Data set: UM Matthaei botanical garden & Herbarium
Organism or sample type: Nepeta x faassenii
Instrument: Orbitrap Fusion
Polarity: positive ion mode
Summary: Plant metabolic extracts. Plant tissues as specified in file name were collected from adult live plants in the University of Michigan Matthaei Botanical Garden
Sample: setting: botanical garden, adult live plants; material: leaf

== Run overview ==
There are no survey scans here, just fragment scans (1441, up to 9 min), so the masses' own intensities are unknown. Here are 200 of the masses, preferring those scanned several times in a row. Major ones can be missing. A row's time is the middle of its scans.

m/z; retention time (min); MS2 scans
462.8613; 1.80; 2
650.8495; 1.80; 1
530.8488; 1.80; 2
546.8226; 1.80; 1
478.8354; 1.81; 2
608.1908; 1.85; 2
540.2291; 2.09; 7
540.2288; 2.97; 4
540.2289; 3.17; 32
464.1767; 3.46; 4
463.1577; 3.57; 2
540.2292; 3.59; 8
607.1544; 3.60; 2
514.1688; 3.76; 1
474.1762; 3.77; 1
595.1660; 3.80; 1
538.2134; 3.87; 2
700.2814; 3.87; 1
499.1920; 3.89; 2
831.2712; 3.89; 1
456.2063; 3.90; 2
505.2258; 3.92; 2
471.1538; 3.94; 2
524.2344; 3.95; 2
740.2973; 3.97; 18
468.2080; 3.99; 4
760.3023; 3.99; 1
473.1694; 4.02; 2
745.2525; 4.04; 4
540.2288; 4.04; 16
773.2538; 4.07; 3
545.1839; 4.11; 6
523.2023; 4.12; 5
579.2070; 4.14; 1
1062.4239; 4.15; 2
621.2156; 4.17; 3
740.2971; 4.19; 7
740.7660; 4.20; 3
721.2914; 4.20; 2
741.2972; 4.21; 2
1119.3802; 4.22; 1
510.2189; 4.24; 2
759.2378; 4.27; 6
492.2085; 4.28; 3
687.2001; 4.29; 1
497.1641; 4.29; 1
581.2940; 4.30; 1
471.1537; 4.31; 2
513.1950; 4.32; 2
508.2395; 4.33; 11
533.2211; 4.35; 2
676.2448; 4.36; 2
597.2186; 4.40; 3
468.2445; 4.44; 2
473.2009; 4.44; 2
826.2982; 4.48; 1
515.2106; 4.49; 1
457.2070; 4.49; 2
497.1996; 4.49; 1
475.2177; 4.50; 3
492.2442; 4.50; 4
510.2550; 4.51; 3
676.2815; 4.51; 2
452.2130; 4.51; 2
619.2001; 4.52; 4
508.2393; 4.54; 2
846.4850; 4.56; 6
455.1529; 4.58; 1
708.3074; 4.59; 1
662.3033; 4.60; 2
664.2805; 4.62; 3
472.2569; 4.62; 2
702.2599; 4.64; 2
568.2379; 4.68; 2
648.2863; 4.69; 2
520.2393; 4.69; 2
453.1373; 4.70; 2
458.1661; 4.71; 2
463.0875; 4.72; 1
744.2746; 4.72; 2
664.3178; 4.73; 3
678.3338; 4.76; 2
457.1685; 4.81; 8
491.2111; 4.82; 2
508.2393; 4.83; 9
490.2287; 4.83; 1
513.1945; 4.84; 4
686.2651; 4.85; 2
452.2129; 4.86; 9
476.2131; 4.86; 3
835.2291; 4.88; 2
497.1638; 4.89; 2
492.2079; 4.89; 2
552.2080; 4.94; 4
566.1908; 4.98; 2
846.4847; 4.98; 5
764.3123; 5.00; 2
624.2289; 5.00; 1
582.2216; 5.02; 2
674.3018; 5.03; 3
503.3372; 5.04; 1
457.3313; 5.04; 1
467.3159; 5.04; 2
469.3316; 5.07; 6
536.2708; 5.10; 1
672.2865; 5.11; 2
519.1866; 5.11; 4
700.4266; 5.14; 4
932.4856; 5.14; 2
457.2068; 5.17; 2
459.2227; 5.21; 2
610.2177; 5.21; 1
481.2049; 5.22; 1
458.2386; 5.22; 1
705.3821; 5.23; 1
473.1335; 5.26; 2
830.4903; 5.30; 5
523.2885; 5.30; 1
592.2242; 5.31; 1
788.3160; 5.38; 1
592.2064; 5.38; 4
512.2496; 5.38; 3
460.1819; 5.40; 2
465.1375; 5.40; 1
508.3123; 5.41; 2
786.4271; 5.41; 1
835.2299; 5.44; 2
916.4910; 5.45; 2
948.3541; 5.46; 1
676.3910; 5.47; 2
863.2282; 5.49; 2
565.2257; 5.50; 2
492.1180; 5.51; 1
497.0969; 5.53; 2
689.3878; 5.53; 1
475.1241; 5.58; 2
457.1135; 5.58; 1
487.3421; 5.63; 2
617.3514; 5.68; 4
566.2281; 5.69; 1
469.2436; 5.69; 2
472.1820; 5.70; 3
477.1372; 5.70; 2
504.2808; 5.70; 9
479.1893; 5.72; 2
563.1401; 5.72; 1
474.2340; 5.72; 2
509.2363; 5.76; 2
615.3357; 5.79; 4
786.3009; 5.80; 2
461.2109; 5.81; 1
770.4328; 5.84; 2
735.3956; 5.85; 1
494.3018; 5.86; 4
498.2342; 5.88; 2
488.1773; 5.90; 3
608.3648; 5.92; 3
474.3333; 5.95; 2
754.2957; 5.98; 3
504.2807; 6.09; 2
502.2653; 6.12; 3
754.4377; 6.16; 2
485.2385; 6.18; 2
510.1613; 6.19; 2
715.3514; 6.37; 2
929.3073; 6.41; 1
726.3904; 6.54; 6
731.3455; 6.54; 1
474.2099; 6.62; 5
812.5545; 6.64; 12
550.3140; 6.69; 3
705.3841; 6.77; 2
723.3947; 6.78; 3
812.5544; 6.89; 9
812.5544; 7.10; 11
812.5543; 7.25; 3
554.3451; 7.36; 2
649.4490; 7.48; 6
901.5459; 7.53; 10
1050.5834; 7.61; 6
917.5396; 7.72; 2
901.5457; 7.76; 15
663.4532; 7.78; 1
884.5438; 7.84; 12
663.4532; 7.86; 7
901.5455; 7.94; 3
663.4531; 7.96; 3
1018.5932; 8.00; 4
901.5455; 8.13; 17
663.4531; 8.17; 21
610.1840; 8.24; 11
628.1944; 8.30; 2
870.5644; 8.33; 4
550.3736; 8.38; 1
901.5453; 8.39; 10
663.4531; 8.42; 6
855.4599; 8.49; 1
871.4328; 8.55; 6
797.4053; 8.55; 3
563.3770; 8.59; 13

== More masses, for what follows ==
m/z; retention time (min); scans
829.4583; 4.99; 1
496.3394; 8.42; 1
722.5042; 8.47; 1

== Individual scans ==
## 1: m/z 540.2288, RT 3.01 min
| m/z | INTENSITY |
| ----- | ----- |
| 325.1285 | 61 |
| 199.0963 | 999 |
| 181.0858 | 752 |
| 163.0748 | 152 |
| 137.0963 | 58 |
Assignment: Ion C22H38NO14+, likely [M+NH4]+ of C22H34O14; structure open. Confidence 0.99.
Annotated peaks:
137.0963: C9H13O+
163.0748: C10H11O2+
181.0858: C10H13O3+
199.0963: C10H15O4+
Candidates for C22H34O14 [M+NH4]+, with the chance of each:
CC1CCC2C(C(=O)OC3OC(CO)C(O)C(O)C3O)=COC(OC3OC(CO)C(O)C(O)C3O)C12, p=17%
CC1CCC2C(C(=O)O)=COC(OC3OC(COC4OC(CO)C(O)C(O)C4O)C(O)C(O)C3O)C12, p=11%
other, p=72%

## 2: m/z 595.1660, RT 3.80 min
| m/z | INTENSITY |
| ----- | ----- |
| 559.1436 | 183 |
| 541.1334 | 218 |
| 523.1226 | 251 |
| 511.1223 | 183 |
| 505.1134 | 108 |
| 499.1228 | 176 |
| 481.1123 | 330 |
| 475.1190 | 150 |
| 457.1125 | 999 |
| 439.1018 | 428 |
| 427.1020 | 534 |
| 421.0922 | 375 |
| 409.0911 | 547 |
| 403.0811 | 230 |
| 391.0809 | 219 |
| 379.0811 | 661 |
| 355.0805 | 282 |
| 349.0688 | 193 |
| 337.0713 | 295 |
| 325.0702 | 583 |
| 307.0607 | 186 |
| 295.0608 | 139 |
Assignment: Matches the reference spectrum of Vicenin 2. Formula C27H30O15, ion [M+H]+, structure O=c1cc(-c2ccc(O)cc2)oc2c(C3OC(CO)C(O)C(O)C3O)c(O)c(C3OC(CO)C(O)C(O)C3O)c(O)c12. The spectrum does not separate it from 5,7-dihydroxy-3-(4-hydroxyphenyl)-6,8-bis[3,4,5-trihydroxy-6-(hydroxymethyl)oxan-2-yl]chromen-4-one (O=c1c(-c2ccc(O)cc2)coc2c(C3OC(CO)C(O)C(O)C3O)c(O)c(C3OC(CO)C(O)C(O)C3O)c(O)c12). Compound class: Phenylpropanoids and polyketides / Flavonoids.
Annotated peaks:
295.0608: C17H11O5+
307.0607: C18H11O5+
325.0702: C18H13O6+
337.0713: C19H13O6+
355.0805: C19H15O7+
427.1020: C22H19O9+
457.1125: C23H21O10+
481.1123: C25H21O10+
499.1228: C25H23O11+
505.1134: C27H21O10+
511.1223: C26H23O11+
523.1226: C27H23O11+
541.1334: C27H25O12+
559.1436: C27H27O13+

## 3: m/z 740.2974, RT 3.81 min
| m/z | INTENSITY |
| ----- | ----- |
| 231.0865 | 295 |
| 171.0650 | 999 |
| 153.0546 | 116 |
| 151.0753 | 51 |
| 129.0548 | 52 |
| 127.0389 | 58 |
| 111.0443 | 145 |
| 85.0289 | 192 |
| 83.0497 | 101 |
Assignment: Ion C31H50NO19+, likely [M+NH4]+ of C31H46O19; structure open. Confidence 0.95. Class: Organooxygen compounds.
Annotated peaks:
83.0497: C5H7O+
85.0289: C4H5O2+
111.0443: C6H7O2+
127.0389: C6H7O3+
129.0548: C6H9O3+
151.0753: C9H11O2+
153.0546: C8H9O3+
171.0650: C8H11O4+
231.0865: C10H15O6+

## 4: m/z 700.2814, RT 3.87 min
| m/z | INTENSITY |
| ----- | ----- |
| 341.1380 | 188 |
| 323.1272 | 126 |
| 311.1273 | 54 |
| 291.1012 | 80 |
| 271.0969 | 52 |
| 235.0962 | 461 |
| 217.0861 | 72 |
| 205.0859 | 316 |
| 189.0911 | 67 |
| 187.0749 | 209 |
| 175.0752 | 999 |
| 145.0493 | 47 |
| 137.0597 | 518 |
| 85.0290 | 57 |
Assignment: Neutral formula C32H42O16 ([M+NH4]+); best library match Pinoresinol diglucoside, SMILES COc1cc(C2OCC3C(c4ccc(OC5OC(CO)C(O)C(O)C5O)c(OC)c4)OCC23)ccc1OC1OC(CO)C(O)C(O)C1O. A positional isomer or stereoisomer could give the same spectrum. Class: Lignans, neolignans and related compounds > Lignan glycosides.
Annotated peaks:
85.0290: C4H5O2+
137.0597: C8H9O2+
175.0752: C11H11O2+
187.0749: C12H11O2+
189.0911: C12H13O2+
205.0859: C12H13O3+
217.0861: C13H13O3+
235.0962: C13H15O4+
271.0969: C16H15O4+
291.1012: C19H15O3+
311.1273: C19H19O4+
323.1272: C20H19O4+
341.1380: C20H21O5+

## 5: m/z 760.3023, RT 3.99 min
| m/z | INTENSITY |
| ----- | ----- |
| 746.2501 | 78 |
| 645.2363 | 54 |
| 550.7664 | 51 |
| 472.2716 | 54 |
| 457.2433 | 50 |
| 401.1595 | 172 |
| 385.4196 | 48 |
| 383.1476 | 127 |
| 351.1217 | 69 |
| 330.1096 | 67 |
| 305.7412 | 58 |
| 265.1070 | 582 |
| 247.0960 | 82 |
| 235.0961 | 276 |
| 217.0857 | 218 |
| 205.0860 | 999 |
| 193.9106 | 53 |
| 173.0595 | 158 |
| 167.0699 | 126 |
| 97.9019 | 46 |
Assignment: Level 2: Eleutheroside E | C34H46O18 | [M+NH4]+ | COc1cc(C2OCC3C(c4cc(OC)c(OC5OC(CO)C(O)C(O)C5O)c(OC)c4)OCC23)cc(OC)c1OC1OC(CO)C(O)C(O)C1O Isomers are not excluded.
Annotated peaks:
167.0699: C9H11O3+
173.0595: C11H9O2+
205.0860: C12H13O3+
217.0857: C13H13O3+
235.0961: C13H15O4+
247.0960: C14H15O4+
265.1070: C14H17O5+
383.1476: C22H23O6+
401.1595: C22H25O7+

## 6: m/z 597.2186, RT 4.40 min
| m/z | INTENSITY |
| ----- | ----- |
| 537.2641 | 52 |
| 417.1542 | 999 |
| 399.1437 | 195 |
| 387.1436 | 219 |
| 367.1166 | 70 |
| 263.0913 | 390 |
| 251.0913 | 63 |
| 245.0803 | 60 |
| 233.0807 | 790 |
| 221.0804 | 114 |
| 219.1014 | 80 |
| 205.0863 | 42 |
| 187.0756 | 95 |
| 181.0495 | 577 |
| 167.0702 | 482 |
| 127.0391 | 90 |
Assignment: [M+H]+ of C28H36O14; a weak lead is COc1cc(C(=O)C2COC(c3cc(OC)c(OC4OC(CO)C(O)C(O)C4O)c(OC)c3)C2CO)cc(OC)c1O or something close to it. Confidence 0.52. Class: Lignan glycosides.
Annotated peaks:
127.0391: C6H7O3+
167.0702: C9H11O3+
181.0495: C9H9O4+
187.0756: C12H11O2+
205.0863: C12H13O3+
219.1014: C13H15O3+
221.0804: C12H13O4+
233.0807: C13H13O4+
245.0803: C14H13O4+
251.0913: C13H15O5+
263.0913: C14H15O5+
387.1436: C21H23O7+
399.1437: C22H23O7+
417.1542: C22H25O8+

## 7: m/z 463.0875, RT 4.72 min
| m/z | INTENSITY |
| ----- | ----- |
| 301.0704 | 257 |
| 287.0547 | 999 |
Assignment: [M+H]+ of C21H18O12; a weak lead is Scutellarein-7-glucuronide, O=C(O)C1OC(Oc2cc3oc(-c4ccc(O)cc4)cc(=O)c3c(O)c2O)C(O)C(O)C1O or something close to it. Confidence 0.53. Class: Flavonoids.
Annotated peaks:
287.0547: C15H11O6+
301.0704: C16H13O6+

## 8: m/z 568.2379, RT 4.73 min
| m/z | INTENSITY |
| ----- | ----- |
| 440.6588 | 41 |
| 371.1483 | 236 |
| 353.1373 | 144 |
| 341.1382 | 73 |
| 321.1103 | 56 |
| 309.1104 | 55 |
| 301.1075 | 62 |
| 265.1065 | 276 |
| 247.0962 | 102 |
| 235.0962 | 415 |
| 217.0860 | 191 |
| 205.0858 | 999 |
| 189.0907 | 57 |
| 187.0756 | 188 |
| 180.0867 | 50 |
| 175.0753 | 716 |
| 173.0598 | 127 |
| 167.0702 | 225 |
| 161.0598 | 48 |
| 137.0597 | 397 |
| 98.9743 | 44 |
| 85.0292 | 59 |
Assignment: [M+NH4]+ of C27H34O12; a weak lead is Isoeucommin A, COc1cc(C2OCC3C(c4cc(OC)c(O)c(OC)c4)OCC23)ccc1OC1OC(CO)C(O)C(O)C1O or something close to it. Confidence 0.52. Class: Lignan glycosides.
Annotated peaks:
85.0292: C4H5O2+
137.0597: C8H9O2+
161.0598: C10H9O2+
167.0702: C9H11O3+
173.0598: C11H9O2+
175.0753: C11H11O2+
180.0867: C6H14NO5+
187.0756: C12H11O2+
189.0907: C12H13O2+
205.0858: C12H13O3+
217.0860: C13H13O3+
235.0962: C13H15O4+
247.0962: C14H15O4+
265.1065: C14H17O5+
301.1075: C17H17O5+
341.1382: C20H21O5+
371.1483: C21H23O6+
Candidates for C27H34O12 [M+NH4]+, with the chance of each:
Isoeucommin A, COc1cc(C2OCC3C(c4cc(OC)c(O)c(OC)c4)OCC23)ccc1OC1OC(CO)C(O)C(O)C1O, p=26%
Eucommin A, COc1cc(C2OCC3C(c4cc(OC)c(OC5OC(CO)C(O)C(O)C5O)c(OC)c4)OCC23)ccc1O, p=11%
other, p=63%

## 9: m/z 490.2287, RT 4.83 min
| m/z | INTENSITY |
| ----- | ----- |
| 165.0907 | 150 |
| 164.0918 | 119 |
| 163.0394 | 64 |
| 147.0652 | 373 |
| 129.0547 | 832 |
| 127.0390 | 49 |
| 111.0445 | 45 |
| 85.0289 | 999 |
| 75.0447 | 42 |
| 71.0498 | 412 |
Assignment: [M+NH4]+ of C22H32O11; a weak lead is Eugenol rutinoside, C=CCc1ccc(OC2OC(COC3OC(C)C(O)C(O)C3O)C(O)C(O)C2O)c(OC)c1 or something close to it. Confidence 0.52.
Annotated peaks:
71.0498: C4H7O+
75.0447: C3H7O2+
85.0289: C4H5O2+
111.0445: C6H7O2+
127.0390: C6H7O3+
129.0547: C6H9O3+
147.0652: C6H11O4+
163.0394: C9H7O3+
164.0918: C6H14NO4+
165.0907: C10H13O2+
Candidates for C22H32O11 [M+NH4]+, with the chance of each:
Eugenol rutinoside, C=CCc1ccc(OC2OC(COC3OC(C)C(O)C(O)C3O)C(O)C(O)C2O)c(OC)c1, p=35%
other, p=65%

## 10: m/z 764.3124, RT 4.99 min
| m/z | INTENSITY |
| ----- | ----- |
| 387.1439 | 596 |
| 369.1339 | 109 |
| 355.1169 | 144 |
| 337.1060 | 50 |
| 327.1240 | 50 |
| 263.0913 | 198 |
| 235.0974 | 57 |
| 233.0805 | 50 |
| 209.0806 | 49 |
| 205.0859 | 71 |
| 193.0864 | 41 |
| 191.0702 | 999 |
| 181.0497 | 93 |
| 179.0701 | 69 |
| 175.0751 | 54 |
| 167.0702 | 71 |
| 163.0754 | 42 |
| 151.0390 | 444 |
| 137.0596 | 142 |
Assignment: [M+NH4]+ of C37H46O16; a weak lead is COc1cc(C2OC(c3cc(OC)c(OC(CO)C(O)c4ccc(OC5OC(CO)C(O)C(O)C5O)c(OC)c4)c(OC)c3)C3COCC23)ccc1O or something close to it. Confidence 0.52. Class: Lignan glycosides.
Annotated peaks:
137.0596: C8H9O2+
151.0390: C8H7O3+
163.0754: C10H11O2+
167.0702: C9H11O3+
175.0751: C11H11O2+
179.0701: C10H11O3+
181.0497: C9H9O4+
191.0702: C11H11O3+
193.0864: C11H13O3+
205.0859: C12H13O3+
209.0806: C11H13O4+
233.0805: C13H13O4+
235.0974: C13H15O4+
263.0913: C14H15O5+
327.1240: C19H19O5+
337.1060: C20H17O5+
355.1169: C20H19O6+
369.1339: C21H21O6+
387.1439: C21H23O7+

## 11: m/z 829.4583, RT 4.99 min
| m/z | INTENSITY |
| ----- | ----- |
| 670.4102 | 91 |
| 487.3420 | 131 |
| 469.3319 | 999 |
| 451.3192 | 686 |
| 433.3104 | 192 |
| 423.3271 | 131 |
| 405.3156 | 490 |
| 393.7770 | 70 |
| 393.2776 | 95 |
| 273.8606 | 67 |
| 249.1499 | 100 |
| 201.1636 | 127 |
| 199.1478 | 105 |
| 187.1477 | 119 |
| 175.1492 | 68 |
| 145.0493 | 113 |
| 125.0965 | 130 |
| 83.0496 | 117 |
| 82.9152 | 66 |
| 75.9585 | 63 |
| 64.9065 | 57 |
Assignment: [M+H]+ of C42H68O16; a weak lead is CC1(C)CCC2(C(=O)OC3OC(CO)C(O)C(O)C3O)CCC3(C)C(=CCC4C5(C)CC(O)C(OC6OC(CO)C(O)C(O)C6O)C(C)(CO)C5CCC43C)C2C1O or something close to it. Confidence 0.52.
Annotated peaks:
83.0496: C5H7O+
125.0965: C8H13O+
145.0493: C6H9O4+
175.1492: C13H19+
187.1477: C14H19+
199.1478: C15H19+
201.1636: C15H21+
249.1499: C15H21O3+
393.2776: C27H37O2+
405.3156: C29H41O+
423.3271: C29H43O2+
433.3104: C30H41O2+
451.3192: C30H43O3+
469.3319: C30H45O4+
487.3420: C30H47O5+

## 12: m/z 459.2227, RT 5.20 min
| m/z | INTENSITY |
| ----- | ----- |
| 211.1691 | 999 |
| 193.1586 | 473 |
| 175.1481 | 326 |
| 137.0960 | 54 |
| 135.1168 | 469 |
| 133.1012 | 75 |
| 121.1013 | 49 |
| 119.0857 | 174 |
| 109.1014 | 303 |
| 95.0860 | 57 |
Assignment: [M+H]+ of C22H34O10; a weak lead is CC1=CC(=O)CC(C)(C)C1CCC(C)OC1OC(COC(=O)CC(=O)O)C(O)C(O)C1O or something close to it. Confidence 0.70. Class: Fatty Acyls.
Annotated peaks:
95.0860: C7H11+
109.1014: C8H13+
119.0857: C9H11+
121.1013: C9H13+
133.1012: C10H13+
135.1168: C10H15+
137.0960: C9H13O+
175.1481: C13H19+
193.1586: C13H21O+
211.1691: C13H23O2+

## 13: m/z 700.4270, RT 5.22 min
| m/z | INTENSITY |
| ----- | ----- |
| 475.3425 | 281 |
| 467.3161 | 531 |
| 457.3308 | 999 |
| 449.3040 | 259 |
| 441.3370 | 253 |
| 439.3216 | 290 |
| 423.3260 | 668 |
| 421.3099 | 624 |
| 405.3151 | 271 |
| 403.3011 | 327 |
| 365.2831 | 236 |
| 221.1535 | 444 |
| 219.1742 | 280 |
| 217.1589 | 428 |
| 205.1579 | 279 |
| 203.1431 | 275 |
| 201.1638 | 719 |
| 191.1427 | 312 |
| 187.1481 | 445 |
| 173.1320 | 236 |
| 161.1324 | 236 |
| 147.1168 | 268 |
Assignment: [M+NH4]+ of C36H58O12; probably CC1(C)CCC2(C(=O)OC3OC(CO)C(O)C(O)C3O)CCC3(C)C(=CCC4C5(C)CC(O)C(O)C(C)(CO)C5C(O)CC43C)C2C1O or a near isomer. Confidence 0.78. Class: Prenol lipids.
Annotated peaks:
147.1168: C11H15+
161.1324: C12H17+
173.1320: C13H17+
187.1481: C14H19+
191.1427: C13H19O+
201.1638: C15H21+
203.1431: C14H19O+
205.1579: C14H21O+
217.1589: C15H21O+
219.1742: C15H23O+
221.1535: C14H21O2+
365.2831: C26H37O+
441.3370: C29H45O3+
457.3308: C29H45O4+
475.3425: C29H47O5+

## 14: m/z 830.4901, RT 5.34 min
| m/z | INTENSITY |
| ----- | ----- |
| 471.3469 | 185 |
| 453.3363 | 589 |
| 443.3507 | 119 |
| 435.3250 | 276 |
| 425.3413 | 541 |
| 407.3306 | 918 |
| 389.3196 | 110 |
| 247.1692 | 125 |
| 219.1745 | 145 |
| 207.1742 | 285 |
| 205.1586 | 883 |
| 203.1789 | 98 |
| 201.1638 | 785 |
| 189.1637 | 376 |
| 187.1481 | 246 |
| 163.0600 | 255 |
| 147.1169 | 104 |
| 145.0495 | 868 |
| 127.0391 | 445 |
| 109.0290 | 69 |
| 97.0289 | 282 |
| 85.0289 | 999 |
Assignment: [M+NH4]+ of C42H68O15; a weak lead is CC1(C)CCC2(C(=O)OC3OC(CO)C(O)C(O)C3OC3OC(CO)C(O)C(O)C3O)CCC3(C)C(=CCC4C5(C)CC(O)C(O)C(C)(C)C5CCC43C)C2C1O or something close to it. Confidence 0.52. Class: Prenol lipids.
Annotated peaks:
85.0289: C4H5O2+
97.0289: C5H5O2+
109.0290: C6H5O2+
127.0391: C6H7O3+
145.0495: C6H9O4+
147.1169: C11H15+
163.0600: C6H11O5+
187.1481: C14H19+
189.1637: C14H21+
201.1638: C15H21+
203.1789: C15H23+
205.1586: C14H21O+
207.1742: C14H23O+
219.1745: C15H23O+
247.1692: C16H23O2+
389.3196: C29H41+
407.3306: C29H43O+
425.3413: C29H45O2+
435.3250: C30H43O2+
443.3507: C29H47O3+
453.3363: C30H45O3+
471.3469: C30H47O4+
Candidates for C42H68O15 [M+NH4]+, with the chance of each:
CC1(C)CCC2(C(=O)OC3OC(CO)C(O)C(O)C3OC3OC(CO)C(O)C(O)C3O)CCC3(C)C(=CCC4C5(C)CC(O)C(O)C(C)(C)C5CCC43C)C2C1O, p=33%
CC1(C)CCC2(C(=O)OC3OC(COC4OC(CO)C(O)C(O)C4O)C(O)C(O)C3O)CCC3(C)C(=CCC4C5(C)CC(O)C(O)C(C)(C)C5CCC43C)C2C1O, p=3%
other, p=64%

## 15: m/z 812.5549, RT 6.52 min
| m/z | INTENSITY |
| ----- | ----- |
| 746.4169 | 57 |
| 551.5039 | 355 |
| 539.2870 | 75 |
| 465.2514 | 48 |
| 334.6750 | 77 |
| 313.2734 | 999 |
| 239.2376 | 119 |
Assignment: Level 3: SQDG 16:0_16:0 | C41H78O12S | [M+NH4]+.
Annotated peaks:
239.2376: C16H31O+
313.2734: C19H37O3+
465.2514: C22H41O8S+
539.2870: C25H47O10S+
551.5039: C35H67O4+

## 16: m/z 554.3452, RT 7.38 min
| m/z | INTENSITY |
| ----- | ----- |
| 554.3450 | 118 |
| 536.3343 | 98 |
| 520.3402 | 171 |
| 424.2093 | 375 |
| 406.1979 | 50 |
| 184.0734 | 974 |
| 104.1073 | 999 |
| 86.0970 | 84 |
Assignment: Tentatively the lipid PC 18:0;O (C26H52NO9P, [M+H]+). Confidence 0.90.
Annotated peaks:
86.0970: C5H12N+
104.1073: C5H14NO+
184.0734: C5H15NO4P+
424.2093: C18H35NO8P+
536.3343: C26H51NO8P+
554.3450: C26H53NO9P+ (precursor)

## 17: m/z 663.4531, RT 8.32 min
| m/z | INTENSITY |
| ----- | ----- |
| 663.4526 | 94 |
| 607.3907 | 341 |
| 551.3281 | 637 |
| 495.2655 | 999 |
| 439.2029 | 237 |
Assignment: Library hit: Tris(2,4-di-tert-butylphenyl)phosphate; C42H63O4P; [M+H]+; CC(C)(C)c1ccc(OP(=O)(Oc2ccc(C(C)(C)C)cc2C(C)(C)C)Oc2ccc(C(C)(C)C)cc2C(C)(C)C)c(C(C)(C)C)c1.
Annotated peaks:
439.2029: C26H32O4P+
495.2655: C30H40O4P+
551.3281: C34H48O4P+
607.3907: C38H56O4P+
663.4526: C42H64O4P+ (precursor)

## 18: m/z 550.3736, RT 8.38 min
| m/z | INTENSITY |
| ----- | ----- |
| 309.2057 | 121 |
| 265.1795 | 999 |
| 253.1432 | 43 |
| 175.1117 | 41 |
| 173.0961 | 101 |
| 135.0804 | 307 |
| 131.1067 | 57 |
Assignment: Tentatively CCCCOCCOCC(O)COc1ccc(C(C)(C)c2ccc(OCC(O)COCCCC)cc2)cc1 (C31H48O7, [M+NH4]+). Confidence 0.65. Class: Benzene and substituted derivatives.
Annotated peaks:
131.1067: C7H15O2+
135.0804: C9H11O+
173.0961: C12H13O+
175.1117: C12H15O+
253.1432: C14H21O4+
265.1795: C16H25O3+
309.2057: C18H29O4+
Candidates for C31H48O7 [M+NH4]+, with the chance of each:
CCCCOCCOCC(O)COc1ccc(C(C)(C)c2ccc(OCC(O)COCCCC)cc2)cc1, p=65%
CC(C)COCCOCC(O)COc1ccc(C(C)(C)c2ccc(OCC(O)COCC(C)C)cc2)cc1 (in silico), p=3%
other, p=32%

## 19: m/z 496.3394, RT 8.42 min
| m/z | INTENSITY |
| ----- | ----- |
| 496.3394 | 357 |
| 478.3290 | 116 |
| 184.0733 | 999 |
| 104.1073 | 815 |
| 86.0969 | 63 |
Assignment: Lipid: LPC 16:0 (C24H50NO7P, [M+H]+). The spectrum gives chain length, not branching or attachment site.
Annotated peaks:
86.0969: C5H12N+
104.1073: C5H14NO+
184.0733: C5H15NO4P+
478.3290: C24H49NO6P+
496.3394: C24H51NO7P+ (precursor)

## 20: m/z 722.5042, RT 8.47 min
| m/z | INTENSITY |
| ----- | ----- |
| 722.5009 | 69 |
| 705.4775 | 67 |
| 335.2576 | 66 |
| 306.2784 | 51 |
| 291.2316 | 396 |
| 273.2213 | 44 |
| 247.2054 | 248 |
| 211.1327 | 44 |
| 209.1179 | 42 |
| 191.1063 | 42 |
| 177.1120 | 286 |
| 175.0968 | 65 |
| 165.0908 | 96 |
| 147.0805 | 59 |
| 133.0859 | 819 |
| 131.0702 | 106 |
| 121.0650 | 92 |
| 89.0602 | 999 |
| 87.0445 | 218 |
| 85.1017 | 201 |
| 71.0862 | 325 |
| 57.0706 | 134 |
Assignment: [M+NH4]+ of C37H68O12; a weak lead is CCCCCCCCCc1ccc(OCCOCCOCCOCCOCCOCCOCCOCCOCCOCCOCCO)cc1 or something close to it. Confidence 0.52.
Annotated peaks:
57.0706: C4H9+
71.0862: C5H11+
85.1017: C6H13+
87.0445: C4H7O2+
89.0602: C4H9O2+
121.0650: C8H9O+
131.0702: C6H11O3+
133.0859: C6H13O3+
147.0805: C10H11O+
165.0908: C10H13O2+
175.0968: C8H15O4+
177.1120: C8H17O4+
191.1063: C12H15O2+
209.1179: C12H17O3+
211.1327: C12H19O3+
247.2054: C17H27O+
273.2213: C19H29O+
291.2316: C19H31O2+
306.2784: C20H36NO+
335.2576: C21H35O3+
705.4775: C37H69O12+
722.5009: C37H72NO12+ (precursor)
Candidates for C37H68O12 [M+NH4]+, with the chance of each:
CCCCCCCCCc1ccc(OCCOCCOCCOCCOCCOCCOCCOCCOCCOCCOCCO)cc1, p=37%
CCCCCCC(C)(C)c1ccc(OCCOCCOCCOCCOCCOCCOCCOCCOCCOCCOCCO)cc1, p=11%
CCC(C)CCC(CC)c1ccc(OCCOCCOCCOCCOCCOCCOCCOCCOCCOCCOCCO)cc1, p=6%
other, p=46%

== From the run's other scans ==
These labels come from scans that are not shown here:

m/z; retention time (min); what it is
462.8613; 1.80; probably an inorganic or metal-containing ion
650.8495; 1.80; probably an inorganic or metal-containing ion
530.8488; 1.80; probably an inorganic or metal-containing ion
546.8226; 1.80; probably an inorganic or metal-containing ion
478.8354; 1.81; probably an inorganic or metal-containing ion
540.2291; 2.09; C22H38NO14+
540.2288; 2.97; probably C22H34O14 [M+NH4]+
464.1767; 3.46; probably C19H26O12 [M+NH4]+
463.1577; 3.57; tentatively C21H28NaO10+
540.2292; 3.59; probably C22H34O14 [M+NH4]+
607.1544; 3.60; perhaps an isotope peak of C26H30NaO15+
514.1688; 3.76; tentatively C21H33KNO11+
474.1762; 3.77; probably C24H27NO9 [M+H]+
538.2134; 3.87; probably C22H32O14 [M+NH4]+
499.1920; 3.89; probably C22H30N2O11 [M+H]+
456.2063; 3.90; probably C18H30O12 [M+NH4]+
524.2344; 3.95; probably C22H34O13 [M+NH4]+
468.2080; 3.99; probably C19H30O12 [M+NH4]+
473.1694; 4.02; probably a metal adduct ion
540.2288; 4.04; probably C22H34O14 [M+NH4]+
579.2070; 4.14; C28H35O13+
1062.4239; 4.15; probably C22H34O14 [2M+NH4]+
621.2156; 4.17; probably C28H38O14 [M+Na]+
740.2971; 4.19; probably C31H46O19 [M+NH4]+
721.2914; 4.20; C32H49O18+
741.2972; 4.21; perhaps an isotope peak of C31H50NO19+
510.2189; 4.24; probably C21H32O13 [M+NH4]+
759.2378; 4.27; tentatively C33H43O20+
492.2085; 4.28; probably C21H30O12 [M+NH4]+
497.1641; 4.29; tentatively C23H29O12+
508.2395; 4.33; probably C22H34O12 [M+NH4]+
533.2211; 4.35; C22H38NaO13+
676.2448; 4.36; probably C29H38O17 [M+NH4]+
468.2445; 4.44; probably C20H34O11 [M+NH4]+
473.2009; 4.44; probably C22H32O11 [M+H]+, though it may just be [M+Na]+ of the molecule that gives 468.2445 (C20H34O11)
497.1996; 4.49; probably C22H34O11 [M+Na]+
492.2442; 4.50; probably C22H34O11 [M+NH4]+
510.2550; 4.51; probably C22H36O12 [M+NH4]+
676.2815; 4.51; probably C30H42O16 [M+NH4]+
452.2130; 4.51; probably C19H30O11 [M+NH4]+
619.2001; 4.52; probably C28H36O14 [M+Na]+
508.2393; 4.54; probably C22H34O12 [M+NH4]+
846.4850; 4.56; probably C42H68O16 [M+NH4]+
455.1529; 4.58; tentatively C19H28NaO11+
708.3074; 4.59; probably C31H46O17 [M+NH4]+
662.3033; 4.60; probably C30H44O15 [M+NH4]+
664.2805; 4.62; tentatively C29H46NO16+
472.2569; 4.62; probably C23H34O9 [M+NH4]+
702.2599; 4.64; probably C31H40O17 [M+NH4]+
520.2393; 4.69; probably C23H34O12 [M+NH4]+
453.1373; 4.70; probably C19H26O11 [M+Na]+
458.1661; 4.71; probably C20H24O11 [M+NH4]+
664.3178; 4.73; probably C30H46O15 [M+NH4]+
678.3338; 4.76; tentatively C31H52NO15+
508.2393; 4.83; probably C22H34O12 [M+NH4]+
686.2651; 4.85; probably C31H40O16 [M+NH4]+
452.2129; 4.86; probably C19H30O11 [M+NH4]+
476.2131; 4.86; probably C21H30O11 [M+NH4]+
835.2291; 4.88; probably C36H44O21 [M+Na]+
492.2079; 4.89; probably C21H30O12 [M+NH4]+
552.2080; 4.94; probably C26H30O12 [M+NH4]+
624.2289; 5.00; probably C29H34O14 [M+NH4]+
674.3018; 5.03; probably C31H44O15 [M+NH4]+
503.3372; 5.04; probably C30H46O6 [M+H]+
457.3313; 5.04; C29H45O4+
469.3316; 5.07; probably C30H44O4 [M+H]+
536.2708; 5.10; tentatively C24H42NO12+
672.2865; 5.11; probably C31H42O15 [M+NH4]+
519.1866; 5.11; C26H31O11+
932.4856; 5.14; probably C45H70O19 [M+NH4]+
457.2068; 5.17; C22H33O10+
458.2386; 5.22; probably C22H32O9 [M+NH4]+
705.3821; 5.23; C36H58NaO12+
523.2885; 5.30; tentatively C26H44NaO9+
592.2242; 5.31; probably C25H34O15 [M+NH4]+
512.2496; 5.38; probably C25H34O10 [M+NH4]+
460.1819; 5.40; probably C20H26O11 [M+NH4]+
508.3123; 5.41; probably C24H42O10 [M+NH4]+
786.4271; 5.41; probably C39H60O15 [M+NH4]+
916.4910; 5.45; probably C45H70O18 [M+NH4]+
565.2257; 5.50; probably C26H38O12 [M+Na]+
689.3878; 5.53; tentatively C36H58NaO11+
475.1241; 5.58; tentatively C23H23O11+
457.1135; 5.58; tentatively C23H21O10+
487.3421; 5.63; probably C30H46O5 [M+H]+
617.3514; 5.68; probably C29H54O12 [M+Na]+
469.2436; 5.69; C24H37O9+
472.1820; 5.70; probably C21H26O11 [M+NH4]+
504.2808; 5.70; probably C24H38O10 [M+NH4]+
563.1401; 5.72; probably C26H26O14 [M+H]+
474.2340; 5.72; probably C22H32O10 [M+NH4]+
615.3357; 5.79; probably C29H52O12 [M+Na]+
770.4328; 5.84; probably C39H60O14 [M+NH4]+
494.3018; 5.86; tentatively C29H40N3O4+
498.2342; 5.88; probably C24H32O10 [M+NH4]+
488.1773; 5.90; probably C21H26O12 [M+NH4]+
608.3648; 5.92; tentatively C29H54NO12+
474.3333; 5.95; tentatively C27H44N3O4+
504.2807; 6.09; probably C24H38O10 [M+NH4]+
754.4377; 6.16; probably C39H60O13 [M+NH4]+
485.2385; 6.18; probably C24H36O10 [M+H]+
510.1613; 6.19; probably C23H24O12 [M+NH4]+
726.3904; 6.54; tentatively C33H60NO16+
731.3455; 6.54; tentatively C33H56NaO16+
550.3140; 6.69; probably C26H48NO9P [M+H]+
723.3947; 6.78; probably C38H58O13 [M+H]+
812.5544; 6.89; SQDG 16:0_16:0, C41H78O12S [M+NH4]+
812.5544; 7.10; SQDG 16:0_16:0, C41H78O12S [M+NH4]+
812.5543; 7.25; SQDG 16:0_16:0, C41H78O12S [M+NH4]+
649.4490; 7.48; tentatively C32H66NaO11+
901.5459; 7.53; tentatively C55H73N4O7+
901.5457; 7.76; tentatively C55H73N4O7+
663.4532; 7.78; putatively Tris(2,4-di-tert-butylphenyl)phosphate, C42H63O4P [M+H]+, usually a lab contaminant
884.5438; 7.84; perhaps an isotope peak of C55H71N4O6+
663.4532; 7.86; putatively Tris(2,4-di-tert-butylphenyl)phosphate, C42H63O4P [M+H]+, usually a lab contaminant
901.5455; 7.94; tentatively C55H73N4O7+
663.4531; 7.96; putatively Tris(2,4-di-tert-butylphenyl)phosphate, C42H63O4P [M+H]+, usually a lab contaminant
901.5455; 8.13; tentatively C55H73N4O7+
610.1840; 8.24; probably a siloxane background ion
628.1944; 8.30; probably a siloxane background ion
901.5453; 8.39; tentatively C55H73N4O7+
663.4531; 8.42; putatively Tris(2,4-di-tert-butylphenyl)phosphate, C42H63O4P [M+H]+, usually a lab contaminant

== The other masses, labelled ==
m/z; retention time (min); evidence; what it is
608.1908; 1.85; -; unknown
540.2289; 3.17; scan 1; probably C22H34O14 [M+NH4]+
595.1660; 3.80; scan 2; putatively Vicenin 2 or an isomer, C27H30O15 [M+H]+
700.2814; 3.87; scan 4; putatively Pinoresinol diglucoside or an isomer, C32H42O16 [M+NH4]+
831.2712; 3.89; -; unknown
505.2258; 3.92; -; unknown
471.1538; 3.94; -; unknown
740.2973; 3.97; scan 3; probably C31H46O19 [M+NH4]+
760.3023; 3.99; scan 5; putatively Eleutheroside E or an isomer, C34H46O18 [M+NH4]+
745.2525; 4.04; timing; probably [M+Na]+ of the molecule that gives 740.2973 (C31H46O19)
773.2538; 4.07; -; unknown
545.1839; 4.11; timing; probably [M+Na]+ of the molecule that gives 540.2288 (C22H34O14)
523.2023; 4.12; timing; probably [M+H]+ of the molecule that gives 540.2288 (C22H34O14)
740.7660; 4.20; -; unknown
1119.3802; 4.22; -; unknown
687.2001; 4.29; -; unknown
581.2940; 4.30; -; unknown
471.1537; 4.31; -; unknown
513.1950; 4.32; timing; probably [M+Na]+ of the molecule that gives 508.2395 (C22H34O12)
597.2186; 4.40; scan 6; tentatively COc1cc(C(=O)C2COC(c3cc(OC)c(OC4OC(CO)C(O)C(O)C4O)c(OC)c3)C2CO)cc(OC)c1O or an isomer, C28H36O14 [M+H]+
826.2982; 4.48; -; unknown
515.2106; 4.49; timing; probably [M+Na]+ of the molecule that gives 510.2550 (C22H36O12)
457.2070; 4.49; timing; probably [M+H-2H2O]+ of the molecule that gives 510.2550 (C22H36O12)
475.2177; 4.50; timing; probably [M+H-H2O]+ of the molecule that gives 510.2550 (C22H36O12)
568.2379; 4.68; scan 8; tentatively Isoeucommin A or an isomer, C27H34O12 [M+NH4]+
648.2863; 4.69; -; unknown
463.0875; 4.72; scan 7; tentatively Scutellarein-7-glucuronide or an isomer, C21H18O12 [M+H]+
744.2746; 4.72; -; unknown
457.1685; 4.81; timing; probably [M+Na]+ of the molecule that gives 452.2129 (C19H30O11)
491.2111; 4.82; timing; probably [M+H]+ of the molecule that gives 508.2393 (C22H34O12)
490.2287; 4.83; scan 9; tentatively Eugenol rutinoside or an isomer, C22H32O11 [M+NH4]+
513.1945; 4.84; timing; probably [M+Na]+ of the molecule that gives 508.2393 (C22H34O12)
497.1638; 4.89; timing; probably [M+Na]+ of the molecule that gives 492.2079 (C21H30O12)
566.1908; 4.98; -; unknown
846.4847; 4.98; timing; probably [M+NH4]+ of the molecule that gives 829.4583 (C42H68O16)
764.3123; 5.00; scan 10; tentatively COc1cc(C2OC(c3cc(OC)c(OC(CO)C(O)c4ccc(OC5OC(CO)C(O)C(O)C5O)c(OC)c4)c(OC)c3)C3COCC23)ccc1O or an isomer, C37H46O16 [M+NH4]+
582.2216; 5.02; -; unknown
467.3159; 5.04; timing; probably [M+H-2H2O]+ of the molecule that gives 503.3372 (C30H46O6)
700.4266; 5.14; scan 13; likely CC1(C)CCC2(C(=O)OC3OC(CO)C(O)C(O)C3O)CCC3(C)C(=CCC4C5(C)CC(O)C(O)C(C)(CO)C5C(O)CC43C)C2C1O or an isomer, C36H58O12 [M+NH4]+
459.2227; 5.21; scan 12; tentatively CC1=CC(=O)CC(C)(C)C1CCC(C)OC1OC(COC(=O)CC(=O)O)C(O)C(O)C1O or an isomer, C22H34O10 [M+H]+
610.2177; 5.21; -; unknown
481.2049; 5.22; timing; probably [M+Na]+ of the molecule that gives 459.2227 (C22H34O10)
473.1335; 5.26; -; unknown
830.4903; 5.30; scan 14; tentatively CC1(C)CCC2(C(=O)OC3OC(CO)C(O)C(O)C3OC3OC(CO)C(O)C(O)C3O)CCC3(C)C(=CCC4C5(C)CC(O)C(O)C(C)(C)C5CCC43C)C2C1O or an isomer, C42H68O15 [M+NH4]+
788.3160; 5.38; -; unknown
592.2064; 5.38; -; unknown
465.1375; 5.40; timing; probably [M+Na]+ of the molecule that gives 460.1819 (C20H26O11)
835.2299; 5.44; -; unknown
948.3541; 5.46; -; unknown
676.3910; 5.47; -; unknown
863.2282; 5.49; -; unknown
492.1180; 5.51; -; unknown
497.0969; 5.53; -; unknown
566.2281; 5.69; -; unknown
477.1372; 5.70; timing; probably [M+Na]+ of the molecule that gives 472.1820 (C21H26O11)
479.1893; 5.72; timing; probably [M+Na]+ of the molecule that gives 474.2340 (C22H32O10)
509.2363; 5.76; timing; probably [M+Na]+ of the molecule that gives 504.2808 (C24H38O10)
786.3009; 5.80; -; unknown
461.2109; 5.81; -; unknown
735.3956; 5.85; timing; probably [M+H-H2O]+ of the molecule that gives 770.4328 (C39H60O14)
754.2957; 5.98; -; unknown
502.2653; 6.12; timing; probably [M+NH4]+ of the molecule that gives 485.2385 (C24H36O10)
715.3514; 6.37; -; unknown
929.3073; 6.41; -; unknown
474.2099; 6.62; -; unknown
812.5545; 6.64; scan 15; SQDG 16:0_16:0, C41H78O12S [M+NH4]+
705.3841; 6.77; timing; probably [M+H-H2O]+ of the molecule that gives 723.3947 (C38H58O13)
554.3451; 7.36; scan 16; tentatively PC 18:0;O, C26H52NO9P [M+H]+
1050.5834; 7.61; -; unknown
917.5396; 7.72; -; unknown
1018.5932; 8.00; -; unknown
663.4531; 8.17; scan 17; putatively Tris(2,4-di-tert-butylphenyl)phosphate, C42H63O4P [M+H]+, usually a lab contaminant
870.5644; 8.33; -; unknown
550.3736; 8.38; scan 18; tentatively CCCCOCCOCC(O)COc1ccc(C(C)(C)c2ccc(OCC(O)COCCCC)cc2)cc1, C31H48O7 [M+NH4]+, usually a lab contaminant
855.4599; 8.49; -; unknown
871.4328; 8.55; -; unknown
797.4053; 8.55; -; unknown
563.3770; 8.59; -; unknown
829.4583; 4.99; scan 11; tentatively CC1(C)CCC2(C(=O)OC3OC(CO)C(O)C(O)C3O)CCC3(C)C(=CCC4C5(C)CC(O)C(OC6OC(CO)C(O)C(O)C6O)C(C)(CO)C5CCC43C)C2C1O or an isomer, C42H68O16 [M+H]+
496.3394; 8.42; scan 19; LPC 16:0, C24H50NO7P [M+H]+
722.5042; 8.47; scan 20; tentatively CCCCCCCCCc1ccc(OCCOCCOCCOCCOCCOCCOCCOCCOCCOCCOCCO)cc1 or an isomer, C37H68O12 [M+NH4]+, usually a lab contaminant

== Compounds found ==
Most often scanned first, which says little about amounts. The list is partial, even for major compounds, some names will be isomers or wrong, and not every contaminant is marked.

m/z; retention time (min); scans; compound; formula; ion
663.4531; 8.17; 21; putatively Tris(2,4-di-tert-butylphenyl)phosphate, usually a lab contaminant; C42H63O4P; [M+H]+
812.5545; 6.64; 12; SQDG 16:0_16:0; C41H78O12S; [M+NH4]+
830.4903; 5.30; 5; tentatively CC1(C)CCC2(C(=O)OC3OC(CO)C(O)C(O)C3OC3OC(CO)C(O)C(O)C3O)CCC3(C)C(=CCC4C5(C)CC(O)C(O)C(C)(C)C5CCC43C)C2C1O or an isomer; C42H68O15; [M+NH4]+
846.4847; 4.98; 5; tentatively CC1(C)CCC2(C(=O)OC3OC(CO)C(O)C(O)C3O)CCC3(C)C(=CCC4C5(C)CC(O)C(OC6OC(CO)C(O)C(O)C6O)C(C)(CO)C5CCC43C)C2C1O or an isomer; C42H68O16; probably [M+NH4]+
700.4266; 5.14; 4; likely CC1(C)CCC2(C(=O)OC3OC(CO)C(O)C(O)C3O)CCC3(C)C(=CCC4C5(C)CC(O)C(O)C(C)(CO)C5C(O)CC43C)C2C1O or an isomer; C36H58O12; [M+NH4]+
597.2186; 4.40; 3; tentatively COc1cc(C(=O)C2COC(c3cc(OC)c(OC4OC(CO)C(O)C(O)C4O)c(OC)c3)C2CO)cc(OC)c1O or an isomer; C28H36O14; [M+H]+
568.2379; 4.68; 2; tentatively Isoeucommin A or an isomer; C27H34O12; [M+NH4]+
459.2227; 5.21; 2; tentatively CC1=CC(=O)CC(C)(C)C1CCC(C)OC1OC(COC(=O)CC(=O)O)C(O)C(O)C1O or an isomer; C22H34O10; [M+H]+
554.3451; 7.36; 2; tentatively PC 18:0;O; C26H52NO9P; [M+H]+
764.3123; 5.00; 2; tentatively COc1cc(C2OC(c3cc(OC)c(OC(CO)C(O)c4ccc(OC5OC(CO)C(O)C(O)C5O)c(OC)c4)c(OC)c3)C3COCC23)ccc1O or an isomer; C37H46O16; [M+NH4]+
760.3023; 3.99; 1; putatively Eleutheroside E or an isomer; C34H46O18; [M+NH4]+
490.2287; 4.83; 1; tentatively Eugenol rutinoside or an isomer; C22H32O11; [M+NH4]+
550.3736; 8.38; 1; tentatively CCCCOCCOCC(O)COc1ccc(C(C)(C)c2ccc(OCC(O)COCCCC)cc2)cc1, usually a lab contaminant; C31H48O7; [M+NH4]+
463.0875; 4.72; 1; tentatively Scutellarein-7-glucuronide or an isomer; C21H18O12; [M+H]+
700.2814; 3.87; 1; putatively Pinoresinol diglucoside or an isomer; C32H42O16; [M+NH4]+
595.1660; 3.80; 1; putatively Vicenin 2 or an isomer; C27H30O15; [M+H]+
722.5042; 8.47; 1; tentatively CCCCCCCCCc1ccc(OCCOCCOCCOCCOCCOCCOCCOCCOCCOCCOCCO)cc1 or an isomer, usually a lab contaminant; C37H68O12; [M+NH4]+
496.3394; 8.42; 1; LPC 16:0; C24H50NO7P; [M+H]+